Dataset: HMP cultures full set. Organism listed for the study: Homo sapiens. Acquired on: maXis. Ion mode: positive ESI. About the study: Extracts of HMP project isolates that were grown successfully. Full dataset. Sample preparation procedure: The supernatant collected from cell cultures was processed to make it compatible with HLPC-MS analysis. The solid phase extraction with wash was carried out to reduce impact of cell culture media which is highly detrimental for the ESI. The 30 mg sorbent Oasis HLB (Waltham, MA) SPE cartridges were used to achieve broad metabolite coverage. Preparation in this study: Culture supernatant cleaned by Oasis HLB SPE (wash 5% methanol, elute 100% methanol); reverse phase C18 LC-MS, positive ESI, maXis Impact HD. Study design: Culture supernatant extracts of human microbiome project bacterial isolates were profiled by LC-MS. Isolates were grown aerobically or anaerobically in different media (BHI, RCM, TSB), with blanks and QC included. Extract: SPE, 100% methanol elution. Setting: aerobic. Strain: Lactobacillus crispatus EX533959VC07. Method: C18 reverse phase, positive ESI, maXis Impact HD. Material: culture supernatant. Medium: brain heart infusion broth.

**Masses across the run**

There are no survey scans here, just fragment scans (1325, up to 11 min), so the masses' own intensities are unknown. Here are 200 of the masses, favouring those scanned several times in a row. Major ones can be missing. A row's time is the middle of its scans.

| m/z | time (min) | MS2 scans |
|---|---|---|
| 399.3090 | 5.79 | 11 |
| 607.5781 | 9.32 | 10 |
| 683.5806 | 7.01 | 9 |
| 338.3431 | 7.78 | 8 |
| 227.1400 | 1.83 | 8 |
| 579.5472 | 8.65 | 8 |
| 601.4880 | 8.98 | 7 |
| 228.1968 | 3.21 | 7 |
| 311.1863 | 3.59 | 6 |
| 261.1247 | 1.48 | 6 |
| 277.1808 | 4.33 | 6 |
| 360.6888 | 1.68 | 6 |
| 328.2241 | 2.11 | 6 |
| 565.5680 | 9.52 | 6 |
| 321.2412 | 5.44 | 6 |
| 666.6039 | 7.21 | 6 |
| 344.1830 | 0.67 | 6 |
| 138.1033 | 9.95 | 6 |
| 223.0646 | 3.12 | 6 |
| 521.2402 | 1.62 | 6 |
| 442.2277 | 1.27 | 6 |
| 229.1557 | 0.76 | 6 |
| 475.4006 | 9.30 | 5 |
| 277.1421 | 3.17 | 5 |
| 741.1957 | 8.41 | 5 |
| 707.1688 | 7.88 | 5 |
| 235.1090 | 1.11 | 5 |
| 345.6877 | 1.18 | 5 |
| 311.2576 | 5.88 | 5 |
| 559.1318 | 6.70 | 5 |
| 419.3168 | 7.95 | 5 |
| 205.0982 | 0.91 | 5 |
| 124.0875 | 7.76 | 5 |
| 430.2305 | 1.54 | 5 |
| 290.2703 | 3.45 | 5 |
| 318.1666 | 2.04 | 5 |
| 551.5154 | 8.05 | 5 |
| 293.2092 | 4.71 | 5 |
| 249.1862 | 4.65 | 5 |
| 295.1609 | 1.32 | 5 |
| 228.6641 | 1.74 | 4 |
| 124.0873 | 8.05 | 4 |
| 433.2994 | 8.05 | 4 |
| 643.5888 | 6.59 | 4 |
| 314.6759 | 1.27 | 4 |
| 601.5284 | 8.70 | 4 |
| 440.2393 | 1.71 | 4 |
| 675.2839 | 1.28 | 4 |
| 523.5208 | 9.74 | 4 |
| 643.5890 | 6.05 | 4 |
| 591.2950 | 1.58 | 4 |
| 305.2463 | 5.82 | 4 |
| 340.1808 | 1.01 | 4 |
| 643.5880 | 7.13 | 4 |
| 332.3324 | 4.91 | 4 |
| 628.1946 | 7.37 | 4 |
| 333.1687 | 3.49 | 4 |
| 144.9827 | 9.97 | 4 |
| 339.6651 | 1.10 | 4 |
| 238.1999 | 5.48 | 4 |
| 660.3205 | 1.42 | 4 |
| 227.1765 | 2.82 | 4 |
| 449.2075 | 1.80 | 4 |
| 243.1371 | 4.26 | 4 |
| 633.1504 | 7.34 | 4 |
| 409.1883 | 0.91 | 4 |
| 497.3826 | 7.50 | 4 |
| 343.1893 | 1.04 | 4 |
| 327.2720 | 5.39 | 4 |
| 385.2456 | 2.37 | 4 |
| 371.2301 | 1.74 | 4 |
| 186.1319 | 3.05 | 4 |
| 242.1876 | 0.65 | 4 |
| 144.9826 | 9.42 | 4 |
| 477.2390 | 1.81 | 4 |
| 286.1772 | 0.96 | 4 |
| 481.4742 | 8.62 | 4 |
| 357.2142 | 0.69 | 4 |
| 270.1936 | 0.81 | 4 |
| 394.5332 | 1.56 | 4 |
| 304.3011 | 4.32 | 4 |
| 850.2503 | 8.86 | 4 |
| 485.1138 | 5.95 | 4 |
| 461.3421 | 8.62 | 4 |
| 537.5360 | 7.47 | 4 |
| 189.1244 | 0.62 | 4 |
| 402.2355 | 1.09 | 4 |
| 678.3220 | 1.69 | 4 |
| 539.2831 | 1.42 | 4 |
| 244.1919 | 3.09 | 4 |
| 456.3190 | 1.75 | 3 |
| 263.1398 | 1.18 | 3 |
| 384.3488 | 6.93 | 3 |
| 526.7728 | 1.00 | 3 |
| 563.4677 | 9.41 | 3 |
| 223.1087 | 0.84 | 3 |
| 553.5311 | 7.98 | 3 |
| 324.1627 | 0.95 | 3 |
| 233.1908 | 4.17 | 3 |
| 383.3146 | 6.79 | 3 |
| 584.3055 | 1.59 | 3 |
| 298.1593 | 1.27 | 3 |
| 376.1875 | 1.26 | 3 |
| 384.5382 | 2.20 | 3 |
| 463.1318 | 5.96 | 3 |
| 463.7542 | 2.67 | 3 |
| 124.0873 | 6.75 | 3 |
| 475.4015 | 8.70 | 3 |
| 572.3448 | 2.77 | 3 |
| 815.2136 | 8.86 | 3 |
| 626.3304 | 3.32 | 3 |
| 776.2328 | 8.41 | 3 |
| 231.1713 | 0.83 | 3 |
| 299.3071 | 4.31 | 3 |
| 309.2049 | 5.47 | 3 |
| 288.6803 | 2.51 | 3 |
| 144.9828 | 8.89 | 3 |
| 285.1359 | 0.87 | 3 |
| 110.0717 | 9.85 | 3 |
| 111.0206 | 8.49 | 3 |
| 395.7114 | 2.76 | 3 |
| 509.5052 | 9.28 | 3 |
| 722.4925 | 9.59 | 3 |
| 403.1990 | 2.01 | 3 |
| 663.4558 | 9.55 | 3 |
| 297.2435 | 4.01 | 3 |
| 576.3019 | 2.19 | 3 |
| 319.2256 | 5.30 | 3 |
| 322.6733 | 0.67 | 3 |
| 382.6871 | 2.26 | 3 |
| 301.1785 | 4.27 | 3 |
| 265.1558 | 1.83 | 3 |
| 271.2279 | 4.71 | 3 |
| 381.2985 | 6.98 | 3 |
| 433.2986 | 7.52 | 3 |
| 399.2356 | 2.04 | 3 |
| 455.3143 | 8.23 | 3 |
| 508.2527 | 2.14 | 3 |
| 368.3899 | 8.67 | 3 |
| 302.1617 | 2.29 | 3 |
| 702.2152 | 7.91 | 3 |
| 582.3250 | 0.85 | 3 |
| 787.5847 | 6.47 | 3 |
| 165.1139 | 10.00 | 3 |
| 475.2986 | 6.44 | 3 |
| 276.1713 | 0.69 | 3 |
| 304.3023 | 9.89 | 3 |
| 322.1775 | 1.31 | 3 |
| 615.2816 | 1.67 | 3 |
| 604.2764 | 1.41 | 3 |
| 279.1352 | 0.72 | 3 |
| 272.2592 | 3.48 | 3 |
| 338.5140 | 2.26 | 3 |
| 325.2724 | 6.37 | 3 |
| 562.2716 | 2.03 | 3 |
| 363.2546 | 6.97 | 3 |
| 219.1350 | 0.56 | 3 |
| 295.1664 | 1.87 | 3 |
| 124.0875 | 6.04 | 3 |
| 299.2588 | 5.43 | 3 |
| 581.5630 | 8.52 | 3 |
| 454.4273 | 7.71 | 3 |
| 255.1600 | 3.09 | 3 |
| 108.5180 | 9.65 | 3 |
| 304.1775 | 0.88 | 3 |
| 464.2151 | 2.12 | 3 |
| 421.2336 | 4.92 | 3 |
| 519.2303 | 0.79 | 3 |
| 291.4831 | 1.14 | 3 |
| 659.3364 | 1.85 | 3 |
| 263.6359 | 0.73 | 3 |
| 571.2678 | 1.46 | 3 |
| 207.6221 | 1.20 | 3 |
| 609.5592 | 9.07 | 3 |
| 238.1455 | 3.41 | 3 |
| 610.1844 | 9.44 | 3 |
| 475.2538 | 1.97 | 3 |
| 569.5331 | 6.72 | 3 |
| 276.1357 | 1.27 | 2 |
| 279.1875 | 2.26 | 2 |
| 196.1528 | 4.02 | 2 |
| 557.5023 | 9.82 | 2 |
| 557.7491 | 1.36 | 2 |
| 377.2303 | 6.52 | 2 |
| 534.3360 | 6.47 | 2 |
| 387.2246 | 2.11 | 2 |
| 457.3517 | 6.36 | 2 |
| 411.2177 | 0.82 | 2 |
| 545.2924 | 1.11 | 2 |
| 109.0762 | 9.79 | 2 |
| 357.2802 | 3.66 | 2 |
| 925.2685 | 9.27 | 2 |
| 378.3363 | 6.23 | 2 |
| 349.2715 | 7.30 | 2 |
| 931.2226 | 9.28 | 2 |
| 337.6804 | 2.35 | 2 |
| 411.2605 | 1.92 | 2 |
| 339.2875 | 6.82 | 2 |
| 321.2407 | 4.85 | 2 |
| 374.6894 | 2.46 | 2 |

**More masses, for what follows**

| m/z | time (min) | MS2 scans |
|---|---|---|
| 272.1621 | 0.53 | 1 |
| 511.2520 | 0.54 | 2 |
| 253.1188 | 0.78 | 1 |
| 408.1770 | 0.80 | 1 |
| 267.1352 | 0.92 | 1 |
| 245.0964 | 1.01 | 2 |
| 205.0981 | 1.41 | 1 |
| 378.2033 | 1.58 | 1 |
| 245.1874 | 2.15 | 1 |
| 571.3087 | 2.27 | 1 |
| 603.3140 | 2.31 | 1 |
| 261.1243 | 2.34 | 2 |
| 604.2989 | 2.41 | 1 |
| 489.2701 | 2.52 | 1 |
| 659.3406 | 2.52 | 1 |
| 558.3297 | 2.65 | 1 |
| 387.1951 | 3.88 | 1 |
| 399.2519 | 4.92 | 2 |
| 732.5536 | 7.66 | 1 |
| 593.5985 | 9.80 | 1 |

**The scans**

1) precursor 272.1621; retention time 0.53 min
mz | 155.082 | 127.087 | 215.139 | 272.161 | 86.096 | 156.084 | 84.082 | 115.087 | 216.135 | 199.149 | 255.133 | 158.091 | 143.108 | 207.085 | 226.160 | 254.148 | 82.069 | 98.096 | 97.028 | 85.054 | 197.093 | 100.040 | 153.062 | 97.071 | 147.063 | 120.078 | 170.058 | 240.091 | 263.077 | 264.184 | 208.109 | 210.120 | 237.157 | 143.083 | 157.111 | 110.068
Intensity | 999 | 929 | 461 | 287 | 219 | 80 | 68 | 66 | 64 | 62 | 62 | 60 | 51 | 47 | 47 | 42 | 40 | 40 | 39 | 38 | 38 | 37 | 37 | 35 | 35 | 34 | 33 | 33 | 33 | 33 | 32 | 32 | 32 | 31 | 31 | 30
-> [M+H]+ of C12H21N3O4; a weak lead is Gly-Pro-Val, CC(C)C(NC(=O)C1CCCN1C(=O)CN)C(=O)O or something close to it.
Peak assignments:
- m/z 272.161 precursor
- m/z 216.135 C9H18N3O3+ (loss of C3H4O)
- m/z 215.139 C10H19N2O3+ (loss of C2H3NO)
- m/z 155.082 C7H11N2O2+
- m/z 143.108 C8H15O2+
- m/z 127.087 C6H11N2O+
- m/z 115.087 C5H11N2O+
- m/z 86.096 C5H12N+
- m/z 84.082 C5H10N+

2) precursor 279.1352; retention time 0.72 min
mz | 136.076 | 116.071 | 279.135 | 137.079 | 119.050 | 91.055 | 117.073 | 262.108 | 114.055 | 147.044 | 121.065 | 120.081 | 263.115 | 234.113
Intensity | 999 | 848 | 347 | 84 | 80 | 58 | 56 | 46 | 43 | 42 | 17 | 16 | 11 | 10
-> [M+H]+, C14H18N2O4, NC(Cc1ccc(O)cc1)C(=O)N1CCCC1C(=O)O, tyrosyl-proline [level 2]. (Carboxylic acids and derivatives).
Peak assignments:
- m/z 279.135 precursor
- m/z 262.108 C14H16NO4+ (loss of NH3)
- m/z 234.113 C13H16NO3+ (loss of CH3NO)
- m/z 147.044 C9H7O2+
- m/z 136.076 C8H10NO+ tyrosine immonium
- m/z 121.065 C8H9O+
- m/z 120.081 C8H10N+ phenylalanine immonium
- m/z 119.050 C8H7O+
- m/z 116.071 C5H10NO2+ from *N1CCCC1C(=O)O
- m/z 114.055 C5H8NO2+ from *N1CCCC1C(=O)O
- m/z 91.055 C7H7+ benzyl/tropylium

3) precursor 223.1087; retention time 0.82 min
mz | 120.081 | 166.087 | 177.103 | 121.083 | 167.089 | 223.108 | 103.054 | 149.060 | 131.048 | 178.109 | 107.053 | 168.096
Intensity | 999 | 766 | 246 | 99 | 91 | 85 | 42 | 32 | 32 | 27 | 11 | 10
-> Level 2: Glycyl-L-phenylalanine | C11H14N2O3 | [M+H]+ | NCC(=O)NC(Cc1ccccc1)C(=O)O. Class: Carboxylic acids and derivatives.
Peak assignments:
- m/z 223.108 precursor
- m/z 177.103 C10H13N2O+ (loss of CH2O2)
- m/z 166.087 C9H12NO2+ from *NC(Cc1ccccc1)C(=O)O
- m/z 149.060 C9H9O2+ from *C(Cc1ccccc1)C(=O)O
- m/z 120.081 C8H10N+ phenylalanine immonium
- m/z 103.054 C8H7+

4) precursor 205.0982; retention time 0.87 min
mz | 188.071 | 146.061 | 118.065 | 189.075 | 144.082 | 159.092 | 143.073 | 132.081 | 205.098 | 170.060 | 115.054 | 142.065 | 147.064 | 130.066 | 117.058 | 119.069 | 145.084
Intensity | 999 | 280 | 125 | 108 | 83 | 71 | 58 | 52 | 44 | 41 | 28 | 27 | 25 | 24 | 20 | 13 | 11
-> Neutral formula C11H12N2O2 ([M+H]+); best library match Tryptophan, SMILES NC(Cc1c[nH]c2ccccc12)C(=O)O. The isomer O=C(O)CNCc1c[nH]c2ccccc12 fits about as well. Belongs to Organoheterocyclic compounds > Indoles and derivatives.
Peak assignments:
- m/z 205.098 precursor
- m/z 188.071 C11H10NO2+ (loss of NH3)
- m/z 170.060 C11H8NO+ (loss of H2O + NH3)
- m/z 159.092 C10H11N2+ (loss of CH2O2)
- m/z 146.061 C9H8NO+ (loss of C2H5NO)
- m/z 144.082 C10H10N+ (loss of CH3NO2)
- m/z 142.065 C10H8N+ (loss of CH5NO2)
- m/z 132.081 C9H10N+ (loss of C2H3NO2)
- m/z 130.066 C9H8N+ (loss of C2H5NO2)
- m/z 118.065 C8H8N+ (loss of C3H5NO2)
- m/z 115.054 C9H7+ (loss of C2H6N2O2)

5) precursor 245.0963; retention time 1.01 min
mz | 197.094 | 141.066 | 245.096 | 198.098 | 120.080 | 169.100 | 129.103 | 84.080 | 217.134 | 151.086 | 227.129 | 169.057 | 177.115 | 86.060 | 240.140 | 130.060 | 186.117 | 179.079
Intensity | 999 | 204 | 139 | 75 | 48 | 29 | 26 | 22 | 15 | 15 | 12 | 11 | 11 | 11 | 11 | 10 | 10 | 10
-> [M+H]+ of C10H16N2O3S; a weak lead is CSCCC1NC(=O)C2CC(O)CN2C1=O or something close to it. Likely class: Carboxylic acids and derivatives.
Peak assignments:
- m/z 245.096 precursor
- m/z 197.094 C9H13N2O3+ (loss of CH4S)
- m/z 141.066 C6H9N2O2+
- m/z 120.080 C8H10N+

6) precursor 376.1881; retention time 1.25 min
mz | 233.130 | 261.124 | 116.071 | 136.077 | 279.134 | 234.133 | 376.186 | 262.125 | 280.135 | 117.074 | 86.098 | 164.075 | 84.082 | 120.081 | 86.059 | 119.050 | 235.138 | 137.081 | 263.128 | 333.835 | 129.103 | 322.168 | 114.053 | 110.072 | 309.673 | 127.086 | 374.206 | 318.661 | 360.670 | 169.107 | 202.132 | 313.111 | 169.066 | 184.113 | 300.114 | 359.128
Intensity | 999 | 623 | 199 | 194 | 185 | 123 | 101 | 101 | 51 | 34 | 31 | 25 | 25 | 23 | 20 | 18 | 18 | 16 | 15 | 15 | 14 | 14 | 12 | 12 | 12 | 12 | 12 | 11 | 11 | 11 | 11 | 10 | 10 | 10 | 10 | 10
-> [M+H]+ of C19H25N3O5; probably Pro-Tyr-Pro, O=C(NC(Cc1ccc(O)cc1)C(=O)N1CCCC1C(=O)O)C1CCCN1 or a near isomer.
Peak assignments:
- m/z 376.186 precursor
- m/z 279.134 C14H19N2O4+ (loss of C5H7NO)
- m/z 261.124 C14H17N2O3+
- m/z 233.130 C13H17N2O2+
- m/z 136.077 C8H10NO+
- m/z 116.071 C5H10NO2+

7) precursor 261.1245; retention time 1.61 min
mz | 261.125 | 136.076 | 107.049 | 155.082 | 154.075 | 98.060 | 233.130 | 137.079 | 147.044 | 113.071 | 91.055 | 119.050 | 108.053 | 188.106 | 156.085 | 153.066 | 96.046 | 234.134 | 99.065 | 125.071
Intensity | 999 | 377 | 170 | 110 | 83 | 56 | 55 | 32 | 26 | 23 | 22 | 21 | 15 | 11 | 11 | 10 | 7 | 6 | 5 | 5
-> C14H16N2O3, [M+H]+: cyclo(tyrosyl-prolyl) or an isomer (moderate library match). O=C1C(Cc2ccc(O)cc2)N=C(O)C2CCCN12. Class: Carboxylic acids and derivatives.
Peak assignments:
- m/z 261.125 precursor
- m/z 233.130 C13H17N2O2+ (loss of CO)
- m/z 155.082 C7H11N2O2+
- m/z 154.075 C7H10N2O2+•
- m/z 153.066 C7H9N2O2+
- m/z 147.044 C9H7O2+
- m/z 136.076 C8H10NO+
- m/z 125.071 C6H9N2O+
- m/z 119.050 C8H7O+
- m/z 113.071 C5H9N2O+
- m/z 107.049 C7H7O+
- m/z 98.060 C5H8NO+
- m/z 91.055 C7H7+

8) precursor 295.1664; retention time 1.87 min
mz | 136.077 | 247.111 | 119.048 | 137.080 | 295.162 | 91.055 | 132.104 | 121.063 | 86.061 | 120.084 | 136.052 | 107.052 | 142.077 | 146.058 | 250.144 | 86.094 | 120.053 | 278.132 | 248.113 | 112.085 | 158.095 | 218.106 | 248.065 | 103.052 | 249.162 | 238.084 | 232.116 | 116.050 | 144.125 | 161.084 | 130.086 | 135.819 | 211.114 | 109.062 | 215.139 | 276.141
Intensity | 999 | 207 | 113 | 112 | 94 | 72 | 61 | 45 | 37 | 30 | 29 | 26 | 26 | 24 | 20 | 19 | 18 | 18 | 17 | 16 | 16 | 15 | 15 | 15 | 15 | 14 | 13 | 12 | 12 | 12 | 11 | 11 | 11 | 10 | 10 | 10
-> [M+H]+ of C15H22N2O4; a weak lead is H-Tyr-Leu-OH, CC(C)CC(NC(=O)C(N)Cc1ccc(O)cc1)C(=O)O or something close to it. Likely class: Carboxylic acids and derivatives. This scan alone may not settle the call.
Peak assignments:
- m/z 136.077 C8H10NO+
- m/z 91.055 C7H7+

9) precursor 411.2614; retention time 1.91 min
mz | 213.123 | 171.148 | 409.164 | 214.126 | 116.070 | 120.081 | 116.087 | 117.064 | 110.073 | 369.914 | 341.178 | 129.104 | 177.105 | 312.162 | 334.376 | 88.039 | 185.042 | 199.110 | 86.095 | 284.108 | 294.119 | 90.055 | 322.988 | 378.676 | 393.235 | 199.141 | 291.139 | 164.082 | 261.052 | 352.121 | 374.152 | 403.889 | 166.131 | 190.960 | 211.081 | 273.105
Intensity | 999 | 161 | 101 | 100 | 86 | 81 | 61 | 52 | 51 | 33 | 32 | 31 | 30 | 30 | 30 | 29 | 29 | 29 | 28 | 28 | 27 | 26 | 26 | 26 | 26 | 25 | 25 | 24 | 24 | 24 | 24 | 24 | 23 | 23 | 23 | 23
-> [M+H]+ of C20H34N4O5; a weak lead is CC(C)C(N)C(=O)NC(C(=O)N1CCCC1C(=O)N1CCCC1C(=O)O)C(C)C or something close to it. Likely class: Polypeptides. This scan alone may not settle the call.
Peak assignments:
- m/z 213.123 C10H17N2O3+
- m/z 120.081 C8H10N+
- m/z 110.073 C5H8N3+

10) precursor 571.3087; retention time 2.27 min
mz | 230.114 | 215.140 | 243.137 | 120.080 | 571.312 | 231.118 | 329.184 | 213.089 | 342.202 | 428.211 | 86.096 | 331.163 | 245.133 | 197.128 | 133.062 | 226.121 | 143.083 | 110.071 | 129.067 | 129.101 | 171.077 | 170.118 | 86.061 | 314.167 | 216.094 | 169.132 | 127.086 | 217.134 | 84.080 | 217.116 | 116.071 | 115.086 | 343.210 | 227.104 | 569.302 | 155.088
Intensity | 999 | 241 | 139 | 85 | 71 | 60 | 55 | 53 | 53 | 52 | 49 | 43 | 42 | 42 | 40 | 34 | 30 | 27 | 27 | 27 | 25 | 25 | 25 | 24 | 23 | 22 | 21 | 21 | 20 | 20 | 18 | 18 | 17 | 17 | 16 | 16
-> [M+H]+ of C25H42N6O9; a weak lead is CCC(C)C(NC(=O)C(N)CCC(=O)O)C(=O)NC(C(=O)N1CCCC1C(=O)NC(CC(N)=O)C(=O)O)C(C)C or something close to it.
Possible structures for C25H42N6O9 [M+H]+ (probability):
- CCC(C)C(NC(=O)C(N)CCC(=O)O)C(=O)NC(C(=O)N1CCCC1C(=O)NC(CC(N)=O)C(=O)O)C(C)C 13%
- something else 87%
Peak assignments:
- m/z 571.312 precursor
- m/z 342.202 C16H28N3O5+
- m/z 331.163 C13H23N4O6+
- m/z 245.133 C19H17+
- m/z 243.137 C12H15N6+
- m/z 230.114 C9H16N3O4+
- m/z 215.140 C10H19N2O3+
- m/z 133.062 C4H9N2O3+
- m/z 120.080 C8H10N+
- m/z 86.096 C5H12N+

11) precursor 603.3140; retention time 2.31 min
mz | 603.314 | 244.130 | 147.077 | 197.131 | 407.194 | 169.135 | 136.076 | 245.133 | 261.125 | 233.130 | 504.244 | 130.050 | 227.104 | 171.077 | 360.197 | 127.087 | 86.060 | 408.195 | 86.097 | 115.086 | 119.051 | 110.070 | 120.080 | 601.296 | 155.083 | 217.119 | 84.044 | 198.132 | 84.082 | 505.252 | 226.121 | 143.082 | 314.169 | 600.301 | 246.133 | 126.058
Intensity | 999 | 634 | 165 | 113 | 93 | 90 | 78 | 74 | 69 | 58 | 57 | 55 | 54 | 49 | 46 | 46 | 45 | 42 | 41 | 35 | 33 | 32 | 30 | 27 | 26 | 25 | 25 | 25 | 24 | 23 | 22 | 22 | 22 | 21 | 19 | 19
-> [M+H]+ of C29H42N6O8; probably CC(C)C(N)C(=O)N1CCCC1C(=O)NC(Cc1ccc(O)cc1)C(=O)N1CCCC1C(=O)NC(CCC(N)=O)C(=O)O or a near isomer. Likely class: Polypeptides.
Peak assignments:
- m/z 603.314 precursor
- m/z 504.244 C24H34N5O7+ (loss of C5H9NO)
- m/z 407.194 C19H27N4O6+
- m/z 360.197 C24H26NO2+
- m/z 261.125 C14H17N2O3+
- m/z 244.130 C10H18N3O4+
- m/z 233.130 C13H17N2O2+
- m/z 171.077 C7H11N2O3+
- m/z 169.135 C9H17N2O+
- m/z 155.083 C7H11N2O2+
- m/z 147.077 C5H11N2O3+
- m/z 136.076 C8H10NO+
- m/z 130.050 C5H8NO3+
- m/z 127.087 C6H11N2O+
- m/z 119.051 C8H7O+
- m/z 115.086 C5H11N2O+
- m/z 86.097 C5H12N+
- m/z 86.060 C4H8NO+

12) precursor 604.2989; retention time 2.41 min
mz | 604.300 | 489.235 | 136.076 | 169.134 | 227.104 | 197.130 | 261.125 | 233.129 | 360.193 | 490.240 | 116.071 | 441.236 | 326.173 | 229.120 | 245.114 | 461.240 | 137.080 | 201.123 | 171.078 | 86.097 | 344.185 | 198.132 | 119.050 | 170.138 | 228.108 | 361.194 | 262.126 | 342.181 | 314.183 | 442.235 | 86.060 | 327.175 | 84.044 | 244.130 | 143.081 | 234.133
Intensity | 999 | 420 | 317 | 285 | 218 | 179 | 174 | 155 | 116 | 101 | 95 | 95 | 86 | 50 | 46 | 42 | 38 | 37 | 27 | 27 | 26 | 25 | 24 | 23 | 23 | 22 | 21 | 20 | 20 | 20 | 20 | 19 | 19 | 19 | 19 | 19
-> [M+H]+ of C29H41N5O9; probably beta-casochemotide-1, CC(C)C(NC(=O)C1CCCN1C(=O)C(N)Cc1ccc(O)cc1)C(=O)NC(CCC(=O)O)C(=O)N1CCCC1C(=O)O or a near isomer. Likely class: Polypeptides.
Peak assignments:
- m/z 604.300 precursor
- m/z 489.235 C24H33N4O7+
- m/z 461.240 C23H33N4O6+
- m/z 442.235 C24H32N3O5+
- m/z 441.236 C20H33N4O7+
- m/z 360.193 C19H26N3O4+
- m/z 342.181 C19H24N3O3+
- m/z 326.173 C15H24N3O5+
- m/z 261.125 C14H17N2O3+
- m/z 245.114 C10H17N2O5+
- m/z 244.130 C10H18N3O4+
- m/z 233.129 C13H17N2O2+
- m/z 229.120 C10H17N2O4+
- m/z 227.104 C10H15N2O4+
- m/z 201.123 C9H17N2O3+
- m/z 197.130 C10H17N2O2+
- m/z 171.078 C7H11N2O3+
- m/z 169.134 C9H17N2O+
- m/z 136.076 C8H10NO+
- m/z 119.050 C8H7O+
- m/z 116.071 C5H10NO2+
- m/z 86.097 C5H12N+
- m/z 86.060 C4H8NO+
- m/z 84.044 C4H6NO+

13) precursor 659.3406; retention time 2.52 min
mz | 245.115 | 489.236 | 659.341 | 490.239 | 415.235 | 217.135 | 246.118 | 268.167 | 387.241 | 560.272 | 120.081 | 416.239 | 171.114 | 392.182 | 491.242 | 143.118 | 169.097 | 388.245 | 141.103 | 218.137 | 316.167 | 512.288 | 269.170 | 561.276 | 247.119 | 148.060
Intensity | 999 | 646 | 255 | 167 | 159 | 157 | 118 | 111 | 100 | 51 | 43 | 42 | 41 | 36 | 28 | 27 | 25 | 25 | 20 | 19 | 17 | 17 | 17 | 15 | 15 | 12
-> [M+H]+ of C32H46N6O9; probably CC(NC(=O)C(N)C(C)C)C(=O)N1CCCC1C(=O)NC(Cc1ccccc1)C(=O)N1CCCC1C(=O)NC(CCC(=O)O)C(=O)O or a near isomer. Likely class: Carboxylic acids and derivatives.
Peak assignments:
- m/z 659.341 precursor
- m/z 560.272 C27H38N5O8+ (loss of C5H9NO)
- m/z 268.167 C13H22N3O3+
- m/z 217.135 C13H17N2O+
- m/z 171.114 C8H15N2O2+
- m/z 120.081 C8H10N+

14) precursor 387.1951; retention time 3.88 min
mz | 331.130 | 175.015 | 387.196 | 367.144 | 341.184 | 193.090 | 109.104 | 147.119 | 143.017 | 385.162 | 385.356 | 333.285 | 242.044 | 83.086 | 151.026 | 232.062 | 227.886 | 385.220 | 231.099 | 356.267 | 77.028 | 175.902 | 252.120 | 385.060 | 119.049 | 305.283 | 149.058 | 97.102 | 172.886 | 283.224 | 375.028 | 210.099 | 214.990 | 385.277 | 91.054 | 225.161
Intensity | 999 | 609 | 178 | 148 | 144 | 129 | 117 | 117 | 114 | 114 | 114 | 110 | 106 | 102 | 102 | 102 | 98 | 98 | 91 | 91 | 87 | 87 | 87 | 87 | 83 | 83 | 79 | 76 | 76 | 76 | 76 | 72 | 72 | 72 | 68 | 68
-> [M+H]+ of C21H26N2O5; a weak lead is C#CCCCCC(=O)NC(=O)CC(NC(=O)CCc1ccc(C)cc1)C(=O)O or something close to it.
Possible structures for C21H26N2O5 [M+H]+ (probability):
- C#CCCCCC(=O)NC(=O)CC(NC(=O)CCc1ccc(C)cc1)C(=O)O 43%
- something else 57%
Peak assignments:
- m/z 387.196 precursor
- m/z 341.184 C20H25N2O3+ (loss of CH2O2)
- m/z 331.130 C17H19N2O5+ (loss of C4H8)
- m/z 242.044 C13H8NO4+
- m/z 232.062 C12H10NO4+
- m/z 231.099 C9H15N2O5+
- m/z 225.161 C12H21N2O2+
- m/z 193.090 C14H11N+•
- m/z 151.026 C7H5NO3+•
- m/z 119.049 C8H7O+
- m/z 97.102 C7H13+
- m/z 91.054 C7H7+
- m/z 83.086 C6H11+

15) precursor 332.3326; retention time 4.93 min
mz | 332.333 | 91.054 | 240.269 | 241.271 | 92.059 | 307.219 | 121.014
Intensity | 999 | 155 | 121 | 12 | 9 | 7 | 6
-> Benzyl-dimethyl-tetradecylammonium, CCCCCCCCCCCCCC[N+](C)(C)Cc1ccccc1 or a close isomer (C23H42N, [M]+). Likely class: Benzene and substituted derivatives.
Peak assignments:
- m/z 332.333 precursor
- m/z 240.269 C16H34N+ (loss of C7H8)
- m/z 91.054 C7H7+

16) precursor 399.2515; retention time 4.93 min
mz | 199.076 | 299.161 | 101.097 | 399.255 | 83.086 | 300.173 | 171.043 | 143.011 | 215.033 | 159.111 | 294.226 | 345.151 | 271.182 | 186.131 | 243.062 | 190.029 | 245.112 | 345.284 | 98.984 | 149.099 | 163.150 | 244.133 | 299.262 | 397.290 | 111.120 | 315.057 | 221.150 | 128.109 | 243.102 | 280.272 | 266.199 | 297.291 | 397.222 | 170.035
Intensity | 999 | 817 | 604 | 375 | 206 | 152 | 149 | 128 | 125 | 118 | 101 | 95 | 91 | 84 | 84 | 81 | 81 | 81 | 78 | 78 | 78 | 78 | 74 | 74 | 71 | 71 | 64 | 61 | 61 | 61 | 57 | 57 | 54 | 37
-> C18H39O7P, [M+H]+: Tri(butoxyethyl)phosphate or an isomer (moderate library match). CCCCOCCOP(=O)(OCCOCCCC)OCCOCCCC. Belongs to Organic phosphoric acids and derivatives.
Peak assignments:
- m/z 399.255 precursor
- m/z 299.161 C12H28O6P+
- m/z 143.011 C2H8O5P+
- m/z 101.097 C6H13O+
- m/z 98.984 H4O4P+
- m/z 83.086 C6H11+

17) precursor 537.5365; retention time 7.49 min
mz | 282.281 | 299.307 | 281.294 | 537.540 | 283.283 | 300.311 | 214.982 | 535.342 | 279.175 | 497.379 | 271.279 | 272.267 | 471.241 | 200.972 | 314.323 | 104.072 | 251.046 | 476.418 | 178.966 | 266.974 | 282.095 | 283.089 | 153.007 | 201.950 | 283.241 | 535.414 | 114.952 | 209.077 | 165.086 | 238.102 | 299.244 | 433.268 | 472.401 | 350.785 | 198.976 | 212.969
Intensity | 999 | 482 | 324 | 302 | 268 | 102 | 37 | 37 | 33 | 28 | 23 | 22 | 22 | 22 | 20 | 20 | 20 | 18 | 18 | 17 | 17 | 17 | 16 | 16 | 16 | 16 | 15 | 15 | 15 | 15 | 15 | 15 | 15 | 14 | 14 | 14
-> [M+H]+ of C34H68N2O2; a weak lead is N-[2-(hexadecanoylamino)ethyl]hexadecanamide, CCCCCCCCCCCCCCCC(=O)NCCNC(=O)CCCCCCCCCCCCCCC or something close to it. Likely class: Fatty Acyls.
Peak assignments:
- m/z 537.540 precursor
- m/z 299.307 C18H39N2O+
- m/z 282.281 C18H36NO+
- m/z 281.294 C18H37N2+

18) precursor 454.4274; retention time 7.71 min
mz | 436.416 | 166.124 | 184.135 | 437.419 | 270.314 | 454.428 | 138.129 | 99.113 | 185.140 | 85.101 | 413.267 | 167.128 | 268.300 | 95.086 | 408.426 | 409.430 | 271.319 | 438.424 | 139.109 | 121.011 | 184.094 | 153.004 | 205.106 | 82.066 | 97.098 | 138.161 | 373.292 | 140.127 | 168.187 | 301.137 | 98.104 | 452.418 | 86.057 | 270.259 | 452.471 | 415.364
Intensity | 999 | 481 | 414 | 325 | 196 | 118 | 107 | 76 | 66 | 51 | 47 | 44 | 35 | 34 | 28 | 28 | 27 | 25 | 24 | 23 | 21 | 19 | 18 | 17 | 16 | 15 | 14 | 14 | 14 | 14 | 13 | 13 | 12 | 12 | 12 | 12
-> [M+H]+ of C28H55NO3; a weak lead is 10-(octadecylamino)-10-oxodecanoic acid, CCCCCCCCCCCCCCCCCCNC(=O)CCCCCCCCC(=O)O or something close to it. Likely class: Fatty Acyls.
Peak assignments:
- m/z 454.428 precursor
- m/z 436.416 C28H54NO2+ (loss of H2O)
- m/z 184.135 C10H18NO2+
- m/z 166.124 C10H16NO+
- m/z 138.129 C9H16N+
- m/z 85.101 C6H13+

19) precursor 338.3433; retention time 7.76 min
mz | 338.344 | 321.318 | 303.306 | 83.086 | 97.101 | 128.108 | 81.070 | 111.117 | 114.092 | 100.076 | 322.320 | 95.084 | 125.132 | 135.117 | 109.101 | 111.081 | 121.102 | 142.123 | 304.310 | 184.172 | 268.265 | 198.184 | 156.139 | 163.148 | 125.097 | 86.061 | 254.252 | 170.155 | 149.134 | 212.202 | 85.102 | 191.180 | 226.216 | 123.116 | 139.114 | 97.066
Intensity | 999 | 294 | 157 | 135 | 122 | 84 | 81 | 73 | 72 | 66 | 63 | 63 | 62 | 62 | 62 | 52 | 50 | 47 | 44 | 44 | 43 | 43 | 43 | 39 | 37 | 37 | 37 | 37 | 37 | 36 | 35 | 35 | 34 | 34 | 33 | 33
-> Lipid FA 22:1 amide (C22H43NO, [M+H]+), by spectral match. (fatty acid amide).
Peak assignments:
- m/z 338.344 precursor
- m/z 321.318 C22H41O+ (loss of NH3)
- m/z 303.306 C22H39+ (loss of H2O + NH3)
- m/z 268.265 C17H34NO+ (loss of C5H10)
- m/z 226.216 C14H28NO+
- m/z 212.202 C13H26NO+
- m/z 198.184 C12H24NO+
- m/z 184.172 C11H22NO+
- m/z 170.155 C10H20NO+
- m/z 163.148 C12H19+
- m/z 156.139 C9H18NO+
- m/z 142.123 C8H16NO+
- m/z 135.117 C10H15+
- m/z 128.108 C7H14NO+
- m/z 125.132 C9H17+
- m/z 125.097 C8H13O+
- m/z 123.116 C9H15+
- m/z 121.102 C9H13+
- m/z 114.092 C6H12NO+
- m/z 111.117 C8H15+
- m/z 111.081 C7H11O+
- m/z 109.101 C8H13+
- m/z 100.076 C5H10NO+
- m/z 97.101 C7H13+
- m/z 97.066 C6H9O+
- m/z 86.061 C4H8NO+
- m/z 85.102 C6H13+
- m/z 83.086 C6H11+
- m/z 81.070 C6H9+

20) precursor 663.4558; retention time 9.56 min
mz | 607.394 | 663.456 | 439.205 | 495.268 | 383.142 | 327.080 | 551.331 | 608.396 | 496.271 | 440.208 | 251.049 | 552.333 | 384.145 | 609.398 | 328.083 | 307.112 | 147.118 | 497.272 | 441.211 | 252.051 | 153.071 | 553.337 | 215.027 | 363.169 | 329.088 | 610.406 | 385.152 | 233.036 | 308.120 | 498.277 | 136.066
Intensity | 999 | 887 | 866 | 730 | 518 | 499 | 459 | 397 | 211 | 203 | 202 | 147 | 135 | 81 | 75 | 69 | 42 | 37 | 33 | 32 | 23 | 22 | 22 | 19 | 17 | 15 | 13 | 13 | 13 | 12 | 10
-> Neutral formula C42H63O4P ([M+H]+); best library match Tris(2,4-di-tert-butylphenyl)phosphate, SMILES CC(C)(C)c1ccc(OP(=O)(Oc2ccc(C(C)(C)C)cc2C(C)(C)C)Oc2ccc(C(C)(C)C)cc2C(C)(C)C)c(C(C)(C)C)c1. No standard was run, so an isomer is possible. Belongs to Organic acids and derivatives > Organic phosphoric acids and derivatives.
Peak assignments:
- m/z 663.456 precursor
- m/z 607.394 C38H56O4P+ (loss of C4H8)
- m/z 551.331 C34H48O4P+
- m/z 495.268 C30H40O4P+
- m/z 439.205 C26H32O4P+
- m/z 383.142 C22H24O4P+

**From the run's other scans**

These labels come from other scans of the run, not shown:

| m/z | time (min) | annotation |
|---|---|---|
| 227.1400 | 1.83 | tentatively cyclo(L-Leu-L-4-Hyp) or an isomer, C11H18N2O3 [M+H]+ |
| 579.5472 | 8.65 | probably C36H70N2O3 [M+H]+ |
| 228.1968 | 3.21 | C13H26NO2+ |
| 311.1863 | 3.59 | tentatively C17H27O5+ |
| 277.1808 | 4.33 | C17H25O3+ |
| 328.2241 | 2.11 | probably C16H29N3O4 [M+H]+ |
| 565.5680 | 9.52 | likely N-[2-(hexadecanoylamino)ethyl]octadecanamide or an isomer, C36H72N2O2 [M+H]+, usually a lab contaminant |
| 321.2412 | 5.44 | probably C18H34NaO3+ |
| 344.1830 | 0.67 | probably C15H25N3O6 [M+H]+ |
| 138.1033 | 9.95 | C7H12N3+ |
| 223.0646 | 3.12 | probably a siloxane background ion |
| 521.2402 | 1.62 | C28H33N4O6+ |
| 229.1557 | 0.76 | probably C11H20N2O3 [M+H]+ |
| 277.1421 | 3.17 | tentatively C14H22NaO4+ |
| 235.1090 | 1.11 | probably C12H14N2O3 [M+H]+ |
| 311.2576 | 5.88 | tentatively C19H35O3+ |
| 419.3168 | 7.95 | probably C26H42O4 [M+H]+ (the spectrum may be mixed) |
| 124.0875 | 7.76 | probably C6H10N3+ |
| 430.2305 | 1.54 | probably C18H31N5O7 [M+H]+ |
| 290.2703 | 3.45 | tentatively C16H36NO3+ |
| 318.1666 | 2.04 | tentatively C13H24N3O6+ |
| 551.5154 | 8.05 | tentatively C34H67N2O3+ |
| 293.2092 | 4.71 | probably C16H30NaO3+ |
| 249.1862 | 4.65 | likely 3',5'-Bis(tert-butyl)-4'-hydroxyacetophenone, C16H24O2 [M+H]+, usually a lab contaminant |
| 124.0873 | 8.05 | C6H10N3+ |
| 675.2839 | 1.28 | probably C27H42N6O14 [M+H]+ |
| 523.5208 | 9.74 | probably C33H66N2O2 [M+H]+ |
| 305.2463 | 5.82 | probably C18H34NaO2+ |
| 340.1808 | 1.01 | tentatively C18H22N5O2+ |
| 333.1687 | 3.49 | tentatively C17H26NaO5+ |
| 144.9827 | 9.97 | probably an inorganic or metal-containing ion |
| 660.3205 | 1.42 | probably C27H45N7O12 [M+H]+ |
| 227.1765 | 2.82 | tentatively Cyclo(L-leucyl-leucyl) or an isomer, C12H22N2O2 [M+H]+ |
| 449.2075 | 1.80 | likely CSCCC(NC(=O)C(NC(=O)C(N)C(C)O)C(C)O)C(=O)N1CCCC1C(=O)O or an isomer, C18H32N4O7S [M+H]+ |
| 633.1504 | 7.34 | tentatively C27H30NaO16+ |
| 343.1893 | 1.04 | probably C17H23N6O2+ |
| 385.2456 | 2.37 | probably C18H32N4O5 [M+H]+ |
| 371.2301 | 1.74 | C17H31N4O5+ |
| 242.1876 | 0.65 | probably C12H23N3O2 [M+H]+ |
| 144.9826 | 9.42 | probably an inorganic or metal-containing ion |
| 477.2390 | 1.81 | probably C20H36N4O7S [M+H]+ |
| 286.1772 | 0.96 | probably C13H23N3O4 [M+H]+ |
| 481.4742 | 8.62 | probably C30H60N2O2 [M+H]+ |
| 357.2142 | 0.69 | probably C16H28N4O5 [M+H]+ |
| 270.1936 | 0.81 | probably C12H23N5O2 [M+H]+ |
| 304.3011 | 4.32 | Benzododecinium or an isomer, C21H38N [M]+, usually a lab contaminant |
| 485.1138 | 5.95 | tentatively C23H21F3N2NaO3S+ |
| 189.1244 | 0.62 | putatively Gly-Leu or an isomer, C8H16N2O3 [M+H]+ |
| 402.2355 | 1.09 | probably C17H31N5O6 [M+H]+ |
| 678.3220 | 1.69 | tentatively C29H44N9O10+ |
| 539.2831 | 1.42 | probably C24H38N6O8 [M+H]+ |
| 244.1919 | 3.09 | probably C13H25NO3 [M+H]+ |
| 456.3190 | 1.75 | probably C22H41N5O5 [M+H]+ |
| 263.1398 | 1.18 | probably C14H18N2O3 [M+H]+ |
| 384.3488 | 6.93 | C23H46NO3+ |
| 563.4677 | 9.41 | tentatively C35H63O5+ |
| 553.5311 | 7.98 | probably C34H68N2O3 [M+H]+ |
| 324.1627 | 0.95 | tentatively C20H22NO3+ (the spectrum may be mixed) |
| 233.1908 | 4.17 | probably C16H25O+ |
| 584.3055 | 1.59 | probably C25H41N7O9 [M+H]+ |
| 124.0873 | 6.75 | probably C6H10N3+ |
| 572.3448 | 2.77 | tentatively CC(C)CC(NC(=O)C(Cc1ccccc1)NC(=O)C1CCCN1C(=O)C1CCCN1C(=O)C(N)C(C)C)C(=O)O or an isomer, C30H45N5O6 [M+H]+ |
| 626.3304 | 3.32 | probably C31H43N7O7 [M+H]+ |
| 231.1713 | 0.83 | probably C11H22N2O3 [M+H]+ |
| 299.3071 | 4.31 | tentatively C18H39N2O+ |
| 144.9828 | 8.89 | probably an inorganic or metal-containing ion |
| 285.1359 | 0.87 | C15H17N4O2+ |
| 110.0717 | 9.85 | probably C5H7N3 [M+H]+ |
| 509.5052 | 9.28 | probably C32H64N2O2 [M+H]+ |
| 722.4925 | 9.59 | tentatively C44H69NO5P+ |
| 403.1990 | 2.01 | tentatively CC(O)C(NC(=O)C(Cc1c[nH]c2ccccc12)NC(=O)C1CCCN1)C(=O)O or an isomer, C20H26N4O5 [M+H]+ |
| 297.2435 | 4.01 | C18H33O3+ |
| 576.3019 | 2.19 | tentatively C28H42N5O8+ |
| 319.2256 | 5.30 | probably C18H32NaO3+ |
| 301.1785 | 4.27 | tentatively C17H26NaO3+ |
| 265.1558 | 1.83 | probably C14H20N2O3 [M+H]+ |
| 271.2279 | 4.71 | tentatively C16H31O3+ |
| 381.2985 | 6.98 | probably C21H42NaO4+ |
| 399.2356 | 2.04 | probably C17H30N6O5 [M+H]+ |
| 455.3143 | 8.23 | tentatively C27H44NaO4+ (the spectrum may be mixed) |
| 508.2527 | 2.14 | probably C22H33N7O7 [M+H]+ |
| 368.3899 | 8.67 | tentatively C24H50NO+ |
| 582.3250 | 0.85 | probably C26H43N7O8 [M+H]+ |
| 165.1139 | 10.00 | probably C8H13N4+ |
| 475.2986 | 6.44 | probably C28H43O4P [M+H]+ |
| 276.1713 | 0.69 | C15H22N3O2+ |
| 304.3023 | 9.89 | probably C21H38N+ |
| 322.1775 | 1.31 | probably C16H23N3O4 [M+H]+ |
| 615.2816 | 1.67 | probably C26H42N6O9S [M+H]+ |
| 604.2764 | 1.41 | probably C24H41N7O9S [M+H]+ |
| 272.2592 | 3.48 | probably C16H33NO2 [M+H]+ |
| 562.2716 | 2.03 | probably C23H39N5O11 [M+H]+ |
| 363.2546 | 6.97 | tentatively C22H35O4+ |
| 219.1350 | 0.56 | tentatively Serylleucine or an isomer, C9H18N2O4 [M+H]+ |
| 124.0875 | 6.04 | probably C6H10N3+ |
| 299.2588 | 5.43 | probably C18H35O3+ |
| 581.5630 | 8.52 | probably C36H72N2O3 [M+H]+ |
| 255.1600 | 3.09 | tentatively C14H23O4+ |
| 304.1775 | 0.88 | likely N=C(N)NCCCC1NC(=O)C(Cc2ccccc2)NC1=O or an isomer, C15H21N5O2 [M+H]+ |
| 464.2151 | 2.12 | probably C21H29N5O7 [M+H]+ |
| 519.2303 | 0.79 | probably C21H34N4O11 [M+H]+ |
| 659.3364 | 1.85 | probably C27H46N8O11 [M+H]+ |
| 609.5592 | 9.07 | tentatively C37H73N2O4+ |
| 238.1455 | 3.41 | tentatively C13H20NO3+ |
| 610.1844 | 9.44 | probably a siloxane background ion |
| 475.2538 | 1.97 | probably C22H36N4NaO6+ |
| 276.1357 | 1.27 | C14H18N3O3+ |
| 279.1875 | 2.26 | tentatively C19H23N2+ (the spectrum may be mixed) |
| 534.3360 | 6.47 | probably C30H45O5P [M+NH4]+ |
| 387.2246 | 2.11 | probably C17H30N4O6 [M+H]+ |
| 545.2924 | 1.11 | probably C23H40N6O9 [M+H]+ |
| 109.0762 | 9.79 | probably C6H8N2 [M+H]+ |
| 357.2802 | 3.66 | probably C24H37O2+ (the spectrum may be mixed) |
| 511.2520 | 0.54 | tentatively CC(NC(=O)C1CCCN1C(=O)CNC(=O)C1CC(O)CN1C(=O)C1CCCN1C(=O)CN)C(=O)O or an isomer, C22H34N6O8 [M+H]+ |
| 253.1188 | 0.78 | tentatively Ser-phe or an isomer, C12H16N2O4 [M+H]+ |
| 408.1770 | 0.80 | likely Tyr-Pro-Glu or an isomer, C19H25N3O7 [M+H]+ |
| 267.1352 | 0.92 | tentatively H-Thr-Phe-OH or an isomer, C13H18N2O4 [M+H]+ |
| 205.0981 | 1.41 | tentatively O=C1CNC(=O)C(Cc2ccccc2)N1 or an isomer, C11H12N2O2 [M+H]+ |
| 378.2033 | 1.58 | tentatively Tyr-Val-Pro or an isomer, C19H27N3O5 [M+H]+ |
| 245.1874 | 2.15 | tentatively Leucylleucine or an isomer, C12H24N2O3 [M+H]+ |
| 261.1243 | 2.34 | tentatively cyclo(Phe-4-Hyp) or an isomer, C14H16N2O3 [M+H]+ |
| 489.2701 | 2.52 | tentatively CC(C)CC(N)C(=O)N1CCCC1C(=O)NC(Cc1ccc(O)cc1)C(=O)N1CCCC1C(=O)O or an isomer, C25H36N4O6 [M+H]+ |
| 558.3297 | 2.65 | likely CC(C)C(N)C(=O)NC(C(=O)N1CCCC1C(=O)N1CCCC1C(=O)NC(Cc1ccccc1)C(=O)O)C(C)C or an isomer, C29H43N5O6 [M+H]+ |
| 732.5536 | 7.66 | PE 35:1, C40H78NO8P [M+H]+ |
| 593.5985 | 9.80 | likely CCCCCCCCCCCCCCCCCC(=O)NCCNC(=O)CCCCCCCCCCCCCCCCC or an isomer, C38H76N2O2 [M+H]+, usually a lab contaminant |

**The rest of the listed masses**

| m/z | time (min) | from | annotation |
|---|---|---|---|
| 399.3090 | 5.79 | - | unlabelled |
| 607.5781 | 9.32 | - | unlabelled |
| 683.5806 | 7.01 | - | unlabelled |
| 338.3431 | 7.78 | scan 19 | putatively FA 22:1 amide, C22H43NO [M+H]+, usually a lab contaminant |
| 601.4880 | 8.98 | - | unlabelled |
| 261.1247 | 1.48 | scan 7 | tentatively cyclo(tyrosyl-prolyl) or an isomer, C14H16N2O3 [M+H]+ |
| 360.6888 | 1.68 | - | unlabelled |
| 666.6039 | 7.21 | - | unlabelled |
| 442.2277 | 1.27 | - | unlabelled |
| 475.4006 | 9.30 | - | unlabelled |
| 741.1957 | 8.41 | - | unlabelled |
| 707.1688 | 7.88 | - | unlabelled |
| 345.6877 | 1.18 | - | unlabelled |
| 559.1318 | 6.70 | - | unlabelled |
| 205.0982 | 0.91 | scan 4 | putatively Tryptophan or an isomer, C11H12N2O2 [M+H]+ |
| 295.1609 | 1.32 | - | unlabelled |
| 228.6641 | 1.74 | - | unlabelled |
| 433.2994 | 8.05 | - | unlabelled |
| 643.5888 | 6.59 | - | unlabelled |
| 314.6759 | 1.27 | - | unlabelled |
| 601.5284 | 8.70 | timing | probably [M+Na]+ of the molecule that gives 579.5472 (C36H70N2O3) |
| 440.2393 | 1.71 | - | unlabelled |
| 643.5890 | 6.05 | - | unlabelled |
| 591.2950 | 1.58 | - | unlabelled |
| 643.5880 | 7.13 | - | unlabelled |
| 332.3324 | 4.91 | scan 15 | Benzyl-dimethyl-tetradecylammonium or an isomer, C23H42N [M]+, usually a lab contaminant |
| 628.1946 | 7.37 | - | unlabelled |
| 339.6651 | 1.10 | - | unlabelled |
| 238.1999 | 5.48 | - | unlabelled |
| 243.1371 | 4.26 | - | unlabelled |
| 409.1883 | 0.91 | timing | probably [2M+H]+ of the molecule that gives 205.0982 (putatively Tryptophan or an isomer) |
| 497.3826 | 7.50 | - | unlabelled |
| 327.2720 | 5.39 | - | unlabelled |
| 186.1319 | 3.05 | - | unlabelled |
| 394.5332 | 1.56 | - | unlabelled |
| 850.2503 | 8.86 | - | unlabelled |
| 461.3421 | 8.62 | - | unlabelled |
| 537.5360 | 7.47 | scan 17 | tentatively N-[2-(hexadecanoylamino)ethyl]hexadecanamide or an isomer, C34H68N2O2 [M+H]+, usually a lab contaminant |
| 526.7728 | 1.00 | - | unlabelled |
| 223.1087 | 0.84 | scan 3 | putatively Glycyl-L-phenylalanine, C11H14N2O3 [M+H]+ |
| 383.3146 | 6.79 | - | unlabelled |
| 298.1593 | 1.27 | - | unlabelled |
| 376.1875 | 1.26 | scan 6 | likely Pro-Tyr-Pro or an isomer, C19H25N3O5 [M+H]+ |
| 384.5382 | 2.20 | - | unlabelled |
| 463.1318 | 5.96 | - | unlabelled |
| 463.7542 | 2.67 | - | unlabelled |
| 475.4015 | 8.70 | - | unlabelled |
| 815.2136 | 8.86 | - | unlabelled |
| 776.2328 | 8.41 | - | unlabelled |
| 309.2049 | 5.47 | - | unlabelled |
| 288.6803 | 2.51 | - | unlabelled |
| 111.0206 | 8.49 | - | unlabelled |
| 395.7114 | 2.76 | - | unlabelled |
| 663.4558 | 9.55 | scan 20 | putatively Tris(2,4-di-tert-butylphenyl)phosphate, C42H63O4P [M+H]+, usually a lab contaminant |
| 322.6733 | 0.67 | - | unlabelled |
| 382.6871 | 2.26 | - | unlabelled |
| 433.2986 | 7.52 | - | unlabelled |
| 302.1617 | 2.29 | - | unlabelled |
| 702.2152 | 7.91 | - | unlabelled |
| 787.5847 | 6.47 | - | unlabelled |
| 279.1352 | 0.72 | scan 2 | putatively tyrosyl-proline, C14H18N2O4 [M+H]+ |
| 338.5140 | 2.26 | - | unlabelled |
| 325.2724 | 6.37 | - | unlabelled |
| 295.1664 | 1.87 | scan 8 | tentatively H-Tyr-Leu-OH or an isomer, C15H22N2O4 [M+H]+ |
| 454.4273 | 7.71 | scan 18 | tentatively 10-(octadecylamino)-10-oxodecanoic acid or an isomer, C28H55NO3 [M+H]+, usually a lab contaminant |
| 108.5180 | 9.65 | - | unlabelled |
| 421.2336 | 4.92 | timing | probably [M+Na]+ of the molecule that gives 399.2519 (tentatively Tri(butoxyethyl)phosphate or an isomer), usually a lab contaminant |
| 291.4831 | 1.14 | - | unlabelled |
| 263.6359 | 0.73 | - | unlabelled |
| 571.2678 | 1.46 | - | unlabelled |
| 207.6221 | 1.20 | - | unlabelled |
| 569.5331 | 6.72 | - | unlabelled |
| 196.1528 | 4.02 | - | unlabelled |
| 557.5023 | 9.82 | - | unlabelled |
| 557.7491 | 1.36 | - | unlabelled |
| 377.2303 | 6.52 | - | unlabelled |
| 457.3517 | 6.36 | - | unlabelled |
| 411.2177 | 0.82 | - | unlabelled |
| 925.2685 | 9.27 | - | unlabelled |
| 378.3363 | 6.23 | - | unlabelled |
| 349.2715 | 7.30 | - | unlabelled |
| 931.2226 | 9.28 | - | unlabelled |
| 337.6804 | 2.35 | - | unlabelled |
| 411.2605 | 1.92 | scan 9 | tentatively CC(C)C(N)C(=O)NC(C(=O)N1CCCC1C(=O)N1CCCC1C(=O)O)C(C)C or an isomer, C20H34N4O5 [M+H]+ |
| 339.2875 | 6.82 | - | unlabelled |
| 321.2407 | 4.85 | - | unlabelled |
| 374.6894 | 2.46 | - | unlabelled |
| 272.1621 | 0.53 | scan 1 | tentatively Gly-Pro-Val or an isomer, C12H21N3O4 [M+H]+ |
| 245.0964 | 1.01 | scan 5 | tentatively CSCCC1NC(=O)C2CC(O)CN2C1=O or an isomer, C10H16N2O3S [M+H]+ |
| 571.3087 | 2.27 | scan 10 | tentatively CCC(C)C(NC(=O)C(N)CCC(=O)O)C(=O)NC(C(=O)N1CCCC1C(=O)NC(CC(N)=O)C(=O)O)C(C)C or an isomer, C25H42N6O9 [M+H]+ |
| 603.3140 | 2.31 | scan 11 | likely CC(C)C(N)C(=O)N1CCCC1C(=O)NC(Cc1ccc(O)cc1)C(=O)N1CCCC1C(=O)NC(CCC(N)=O)C(=O)O or an isomer, C29H42N6O8 [M+H]+ |
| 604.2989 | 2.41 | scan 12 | likely beta-casochemotide-1 or an isomer, C29H41N5O9 [M+H]+ |
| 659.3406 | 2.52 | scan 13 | likely CC(NC(=O)C(N)C(C)C)C(=O)N1CCCC1C(=O)NC(Cc1ccccc1)C(=O)N1CCCC1C(=O)NC(CCC(=O)O)C(=O)O or an isomer, C32H46N6O9 [M+H]+ |
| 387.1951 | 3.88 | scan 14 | tentatively C#CCCCCC(=O)NC(=O)CC(NC(=O)CCc1ccc(C)cc1)C(=O)O or an isomer, C21H26N2O5 [M+H]+ |
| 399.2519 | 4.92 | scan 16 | tentatively Tri(butoxyethyl)phosphate or an isomer, C18H39O7P [M+H]+, usually a lab contaminant |

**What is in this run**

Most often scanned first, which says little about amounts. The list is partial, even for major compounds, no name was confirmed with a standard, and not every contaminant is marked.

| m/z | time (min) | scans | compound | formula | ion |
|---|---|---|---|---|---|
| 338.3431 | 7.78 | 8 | putatively FA 22:1 amide, usually a lab contaminant | C22H43NO | [M+H]+ |
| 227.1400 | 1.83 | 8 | tentatively cyclo(L-Leu-L-4-Hyp) or an isomer | C11H18N2O3 | [M+H]+ |
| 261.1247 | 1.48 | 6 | tentatively cyclo(tyrosyl-prolyl) or an isomer | C14H16N2O3 | [M+H]+ |
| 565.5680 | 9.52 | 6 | likely N-[2-(hexadecanoylamino)ethyl]octadecanamide or an isomer, usually a lab contaminant | C36H72N2O2 | [M+H]+ |
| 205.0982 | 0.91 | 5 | putatively Tryptophan or an isomer | C11H12N2O2 | [M+H]+ |
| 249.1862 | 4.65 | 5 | likely 3',5'-Bis(tert-butyl)-4'-hydroxyacetophenone, usually a lab contaminant | C16H24O2 | [M+H]+ |
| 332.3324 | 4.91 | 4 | Benzyl-dimethyl-tetradecylammonium or an isomer, usually a lab contaminant | C23H42N | [M]+ |
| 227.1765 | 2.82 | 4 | tentatively Cyclo(L-leucyl-leucyl) or an isomer | C12H22N2O2 | [M+H]+ |
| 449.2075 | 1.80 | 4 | likely CSCCC(NC(=O)C(NC(=O)C(N)C(C)O)C(C)O)C(=O)N1CCCC1C(=O)O or an isomer | C18H32N4O7S | [M+H]+ |
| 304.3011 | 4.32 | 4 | Benzododecinium or an isomer, usually a lab contaminant | C21H38N | [M]+ |
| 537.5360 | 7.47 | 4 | tentatively N-[2-(hexadecanoylamino)ethyl]hexadecanamide or an isomer, usually a lab contaminant | C34H68N2O2 | [M+H]+ |
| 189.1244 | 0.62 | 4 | putatively Gly-Leu or an isomer | C8H16N2O3 | [M+H]+ |
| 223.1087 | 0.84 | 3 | putatively Glycyl-L-phenylalanine | C11H14N2O3 | [M+H]+ |
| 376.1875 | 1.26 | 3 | likely Pro-Tyr-Pro or an isomer | C19H25N3O5 | [M+H]+ |
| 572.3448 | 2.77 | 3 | tentatively CC(C)CC(NC(=O)C(Cc1ccccc1)NC(=O)C1CCCN1C(=O)C1CCCN1C(=O)C(N)C(C)C)C(=O)O or an isomer | C30H45N5O6 | [M+H]+ |
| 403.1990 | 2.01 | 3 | tentatively CC(O)C(NC(=O)C(Cc1c[nH]c2ccccc12)NC(=O)C1CCCN1)C(=O)O or an isomer | C20H26N4O5 | [M+H]+ |
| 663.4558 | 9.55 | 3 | putatively Tris(2,4-di-tert-butylphenyl)phosphate, usually a lab contaminant | C42H63O4P | [M+H]+ |
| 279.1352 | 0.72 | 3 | putatively tyrosyl-proline | C14H18N2O4 | [M+H]+ |
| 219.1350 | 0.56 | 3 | tentatively Serylleucine or an isomer | C9H18N2O4 | [M+H]+ |
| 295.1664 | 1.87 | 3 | tentatively H-Tyr-Leu-OH or an isomer | C15H22N2O4 | [M+H]+ |
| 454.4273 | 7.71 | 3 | tentatively 10-(octadecylamino)-10-oxodecanoic acid or an isomer, usually a lab contaminant | C28H55NO3 | [M+H]+ |
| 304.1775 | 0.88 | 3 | likely N=C(N)NCCCC1NC(=O)C(Cc2ccccc2)NC1=O or an isomer | C15H21N5O2 | [M+H]+ |
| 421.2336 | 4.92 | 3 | tentatively Tri(butoxyethyl)phosphate or an isomer, usually a lab contaminant | C18H39O7P | probably [M+Na]+ |
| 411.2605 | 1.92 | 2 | tentatively CC(C)C(N)C(=O)NC(C(=O)N1CCCC1C(=O)N1CCCC1C(=O)O)C(C)C or an isomer | C20H34N4O5 | [M+H]+ |
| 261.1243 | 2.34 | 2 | tentatively cyclo(Phe-4-Hyp) or an isomer | C14H16N2O3 | [M+H]+ |
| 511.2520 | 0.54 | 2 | tentatively CC(NC(=O)C1CCCN1C(=O)CNC(=O)C1CC(O)CN1C(=O)C1CCCN1C(=O)CN)C(=O)O or an isomer | C22H34N6O8 | [M+H]+ |
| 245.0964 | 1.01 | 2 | tentatively CSCCC1NC(=O)C2CC(O)CN2C1=O or an isomer | C10H16N2O3S | [M+H]+ |
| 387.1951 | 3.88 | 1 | tentatively C#CCCCCC(=O)NC(=O)CC(NC(=O)CCc1ccc(C)cc1)C(=O)O or an isomer | C21H26N2O5 | [M+H]+ |
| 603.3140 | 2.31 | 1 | likely CC(C)C(N)C(=O)N1CCCC1C(=O)NC(Cc1ccc(O)cc1)C(=O)N1CCCC1C(=O)NC(CCC(N)=O)C(=O)O or an isomer | C29H42N6O8 | [M+H]+ |
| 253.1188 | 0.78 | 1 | tentatively Ser-phe or an isomer | C12H16N2O4 | [M+H]+ |
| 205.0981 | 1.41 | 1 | tentatively O=C1CNC(=O)C(Cc2ccccc2)N1 or an isomer | C11H12N2O2 | [M+H]+ |
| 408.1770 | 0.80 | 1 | likely Tyr-Pro-Glu or an isomer | C19H25N3O7 | [M+H]+ |
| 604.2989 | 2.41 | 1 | likely beta-casochemotide-1 or an isomer | C29H41N5O9 | [M+H]+ |
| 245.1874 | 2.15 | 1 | tentatively Leucylleucine or an isomer | C12H24N2O3 | [M+H]+ |
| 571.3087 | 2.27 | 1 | tentatively CCC(C)C(NC(=O)C(N)CCC(=O)O)C(=O)NC(C(=O)N1CCCC1C(=O)NC(CC(N)=O)C(=O)O)C(C)C or an isomer | C25H42N6O9 | [M+H]+ |
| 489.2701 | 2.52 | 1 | tentatively CC(C)CC(N)C(=O)N1CCCC1C(=O)NC(Cc1ccc(O)cc1)C(=O)N1CCCC1C(=O)O or an isomer | C25H36N4O6 | [M+H]+ |
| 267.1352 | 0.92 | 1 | tentatively H-Thr-Phe-OH or an isomer | C13H18N2O4 | [M+H]+ |
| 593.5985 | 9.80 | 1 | likely CCCCCCCCCCCCCCCCCC(=O)NCCNC(=O)CCCCCCCCCCCCCCCCC or an isomer, usually a lab contaminant | C38H76N2O2 | [M+H]+ |
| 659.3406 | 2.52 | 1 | likely CC(NC(=O)C(N)C(C)C)C(=O)N1CCCC1C(=O)NC(Cc1ccccc1)C(=O)N1CCCC1C(=O)NC(CCC(=O)O)C(=O)O or an isomer | C32H46N6O9 | [M+H]+ |
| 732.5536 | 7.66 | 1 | PE 35:1 | C40H78NO8P | [M+H]+ |
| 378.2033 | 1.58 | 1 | tentatively Tyr-Val-Pro or an isomer | C19H27N3O5 | [M+H]+ |
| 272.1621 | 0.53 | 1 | tentatively Gly-Pro-Val or an isomer | C12H21N3O4 | [M+H]+ |
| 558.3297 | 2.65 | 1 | likely CC(C)C(N)C(=O)NC(C(=O)N1CCCC1C(=O)N1CCCC1C(=O)NC(Cc1ccccc1)C(=O)O)C(C)C or an isomer | C29H43N5O6 | [M+H]+ |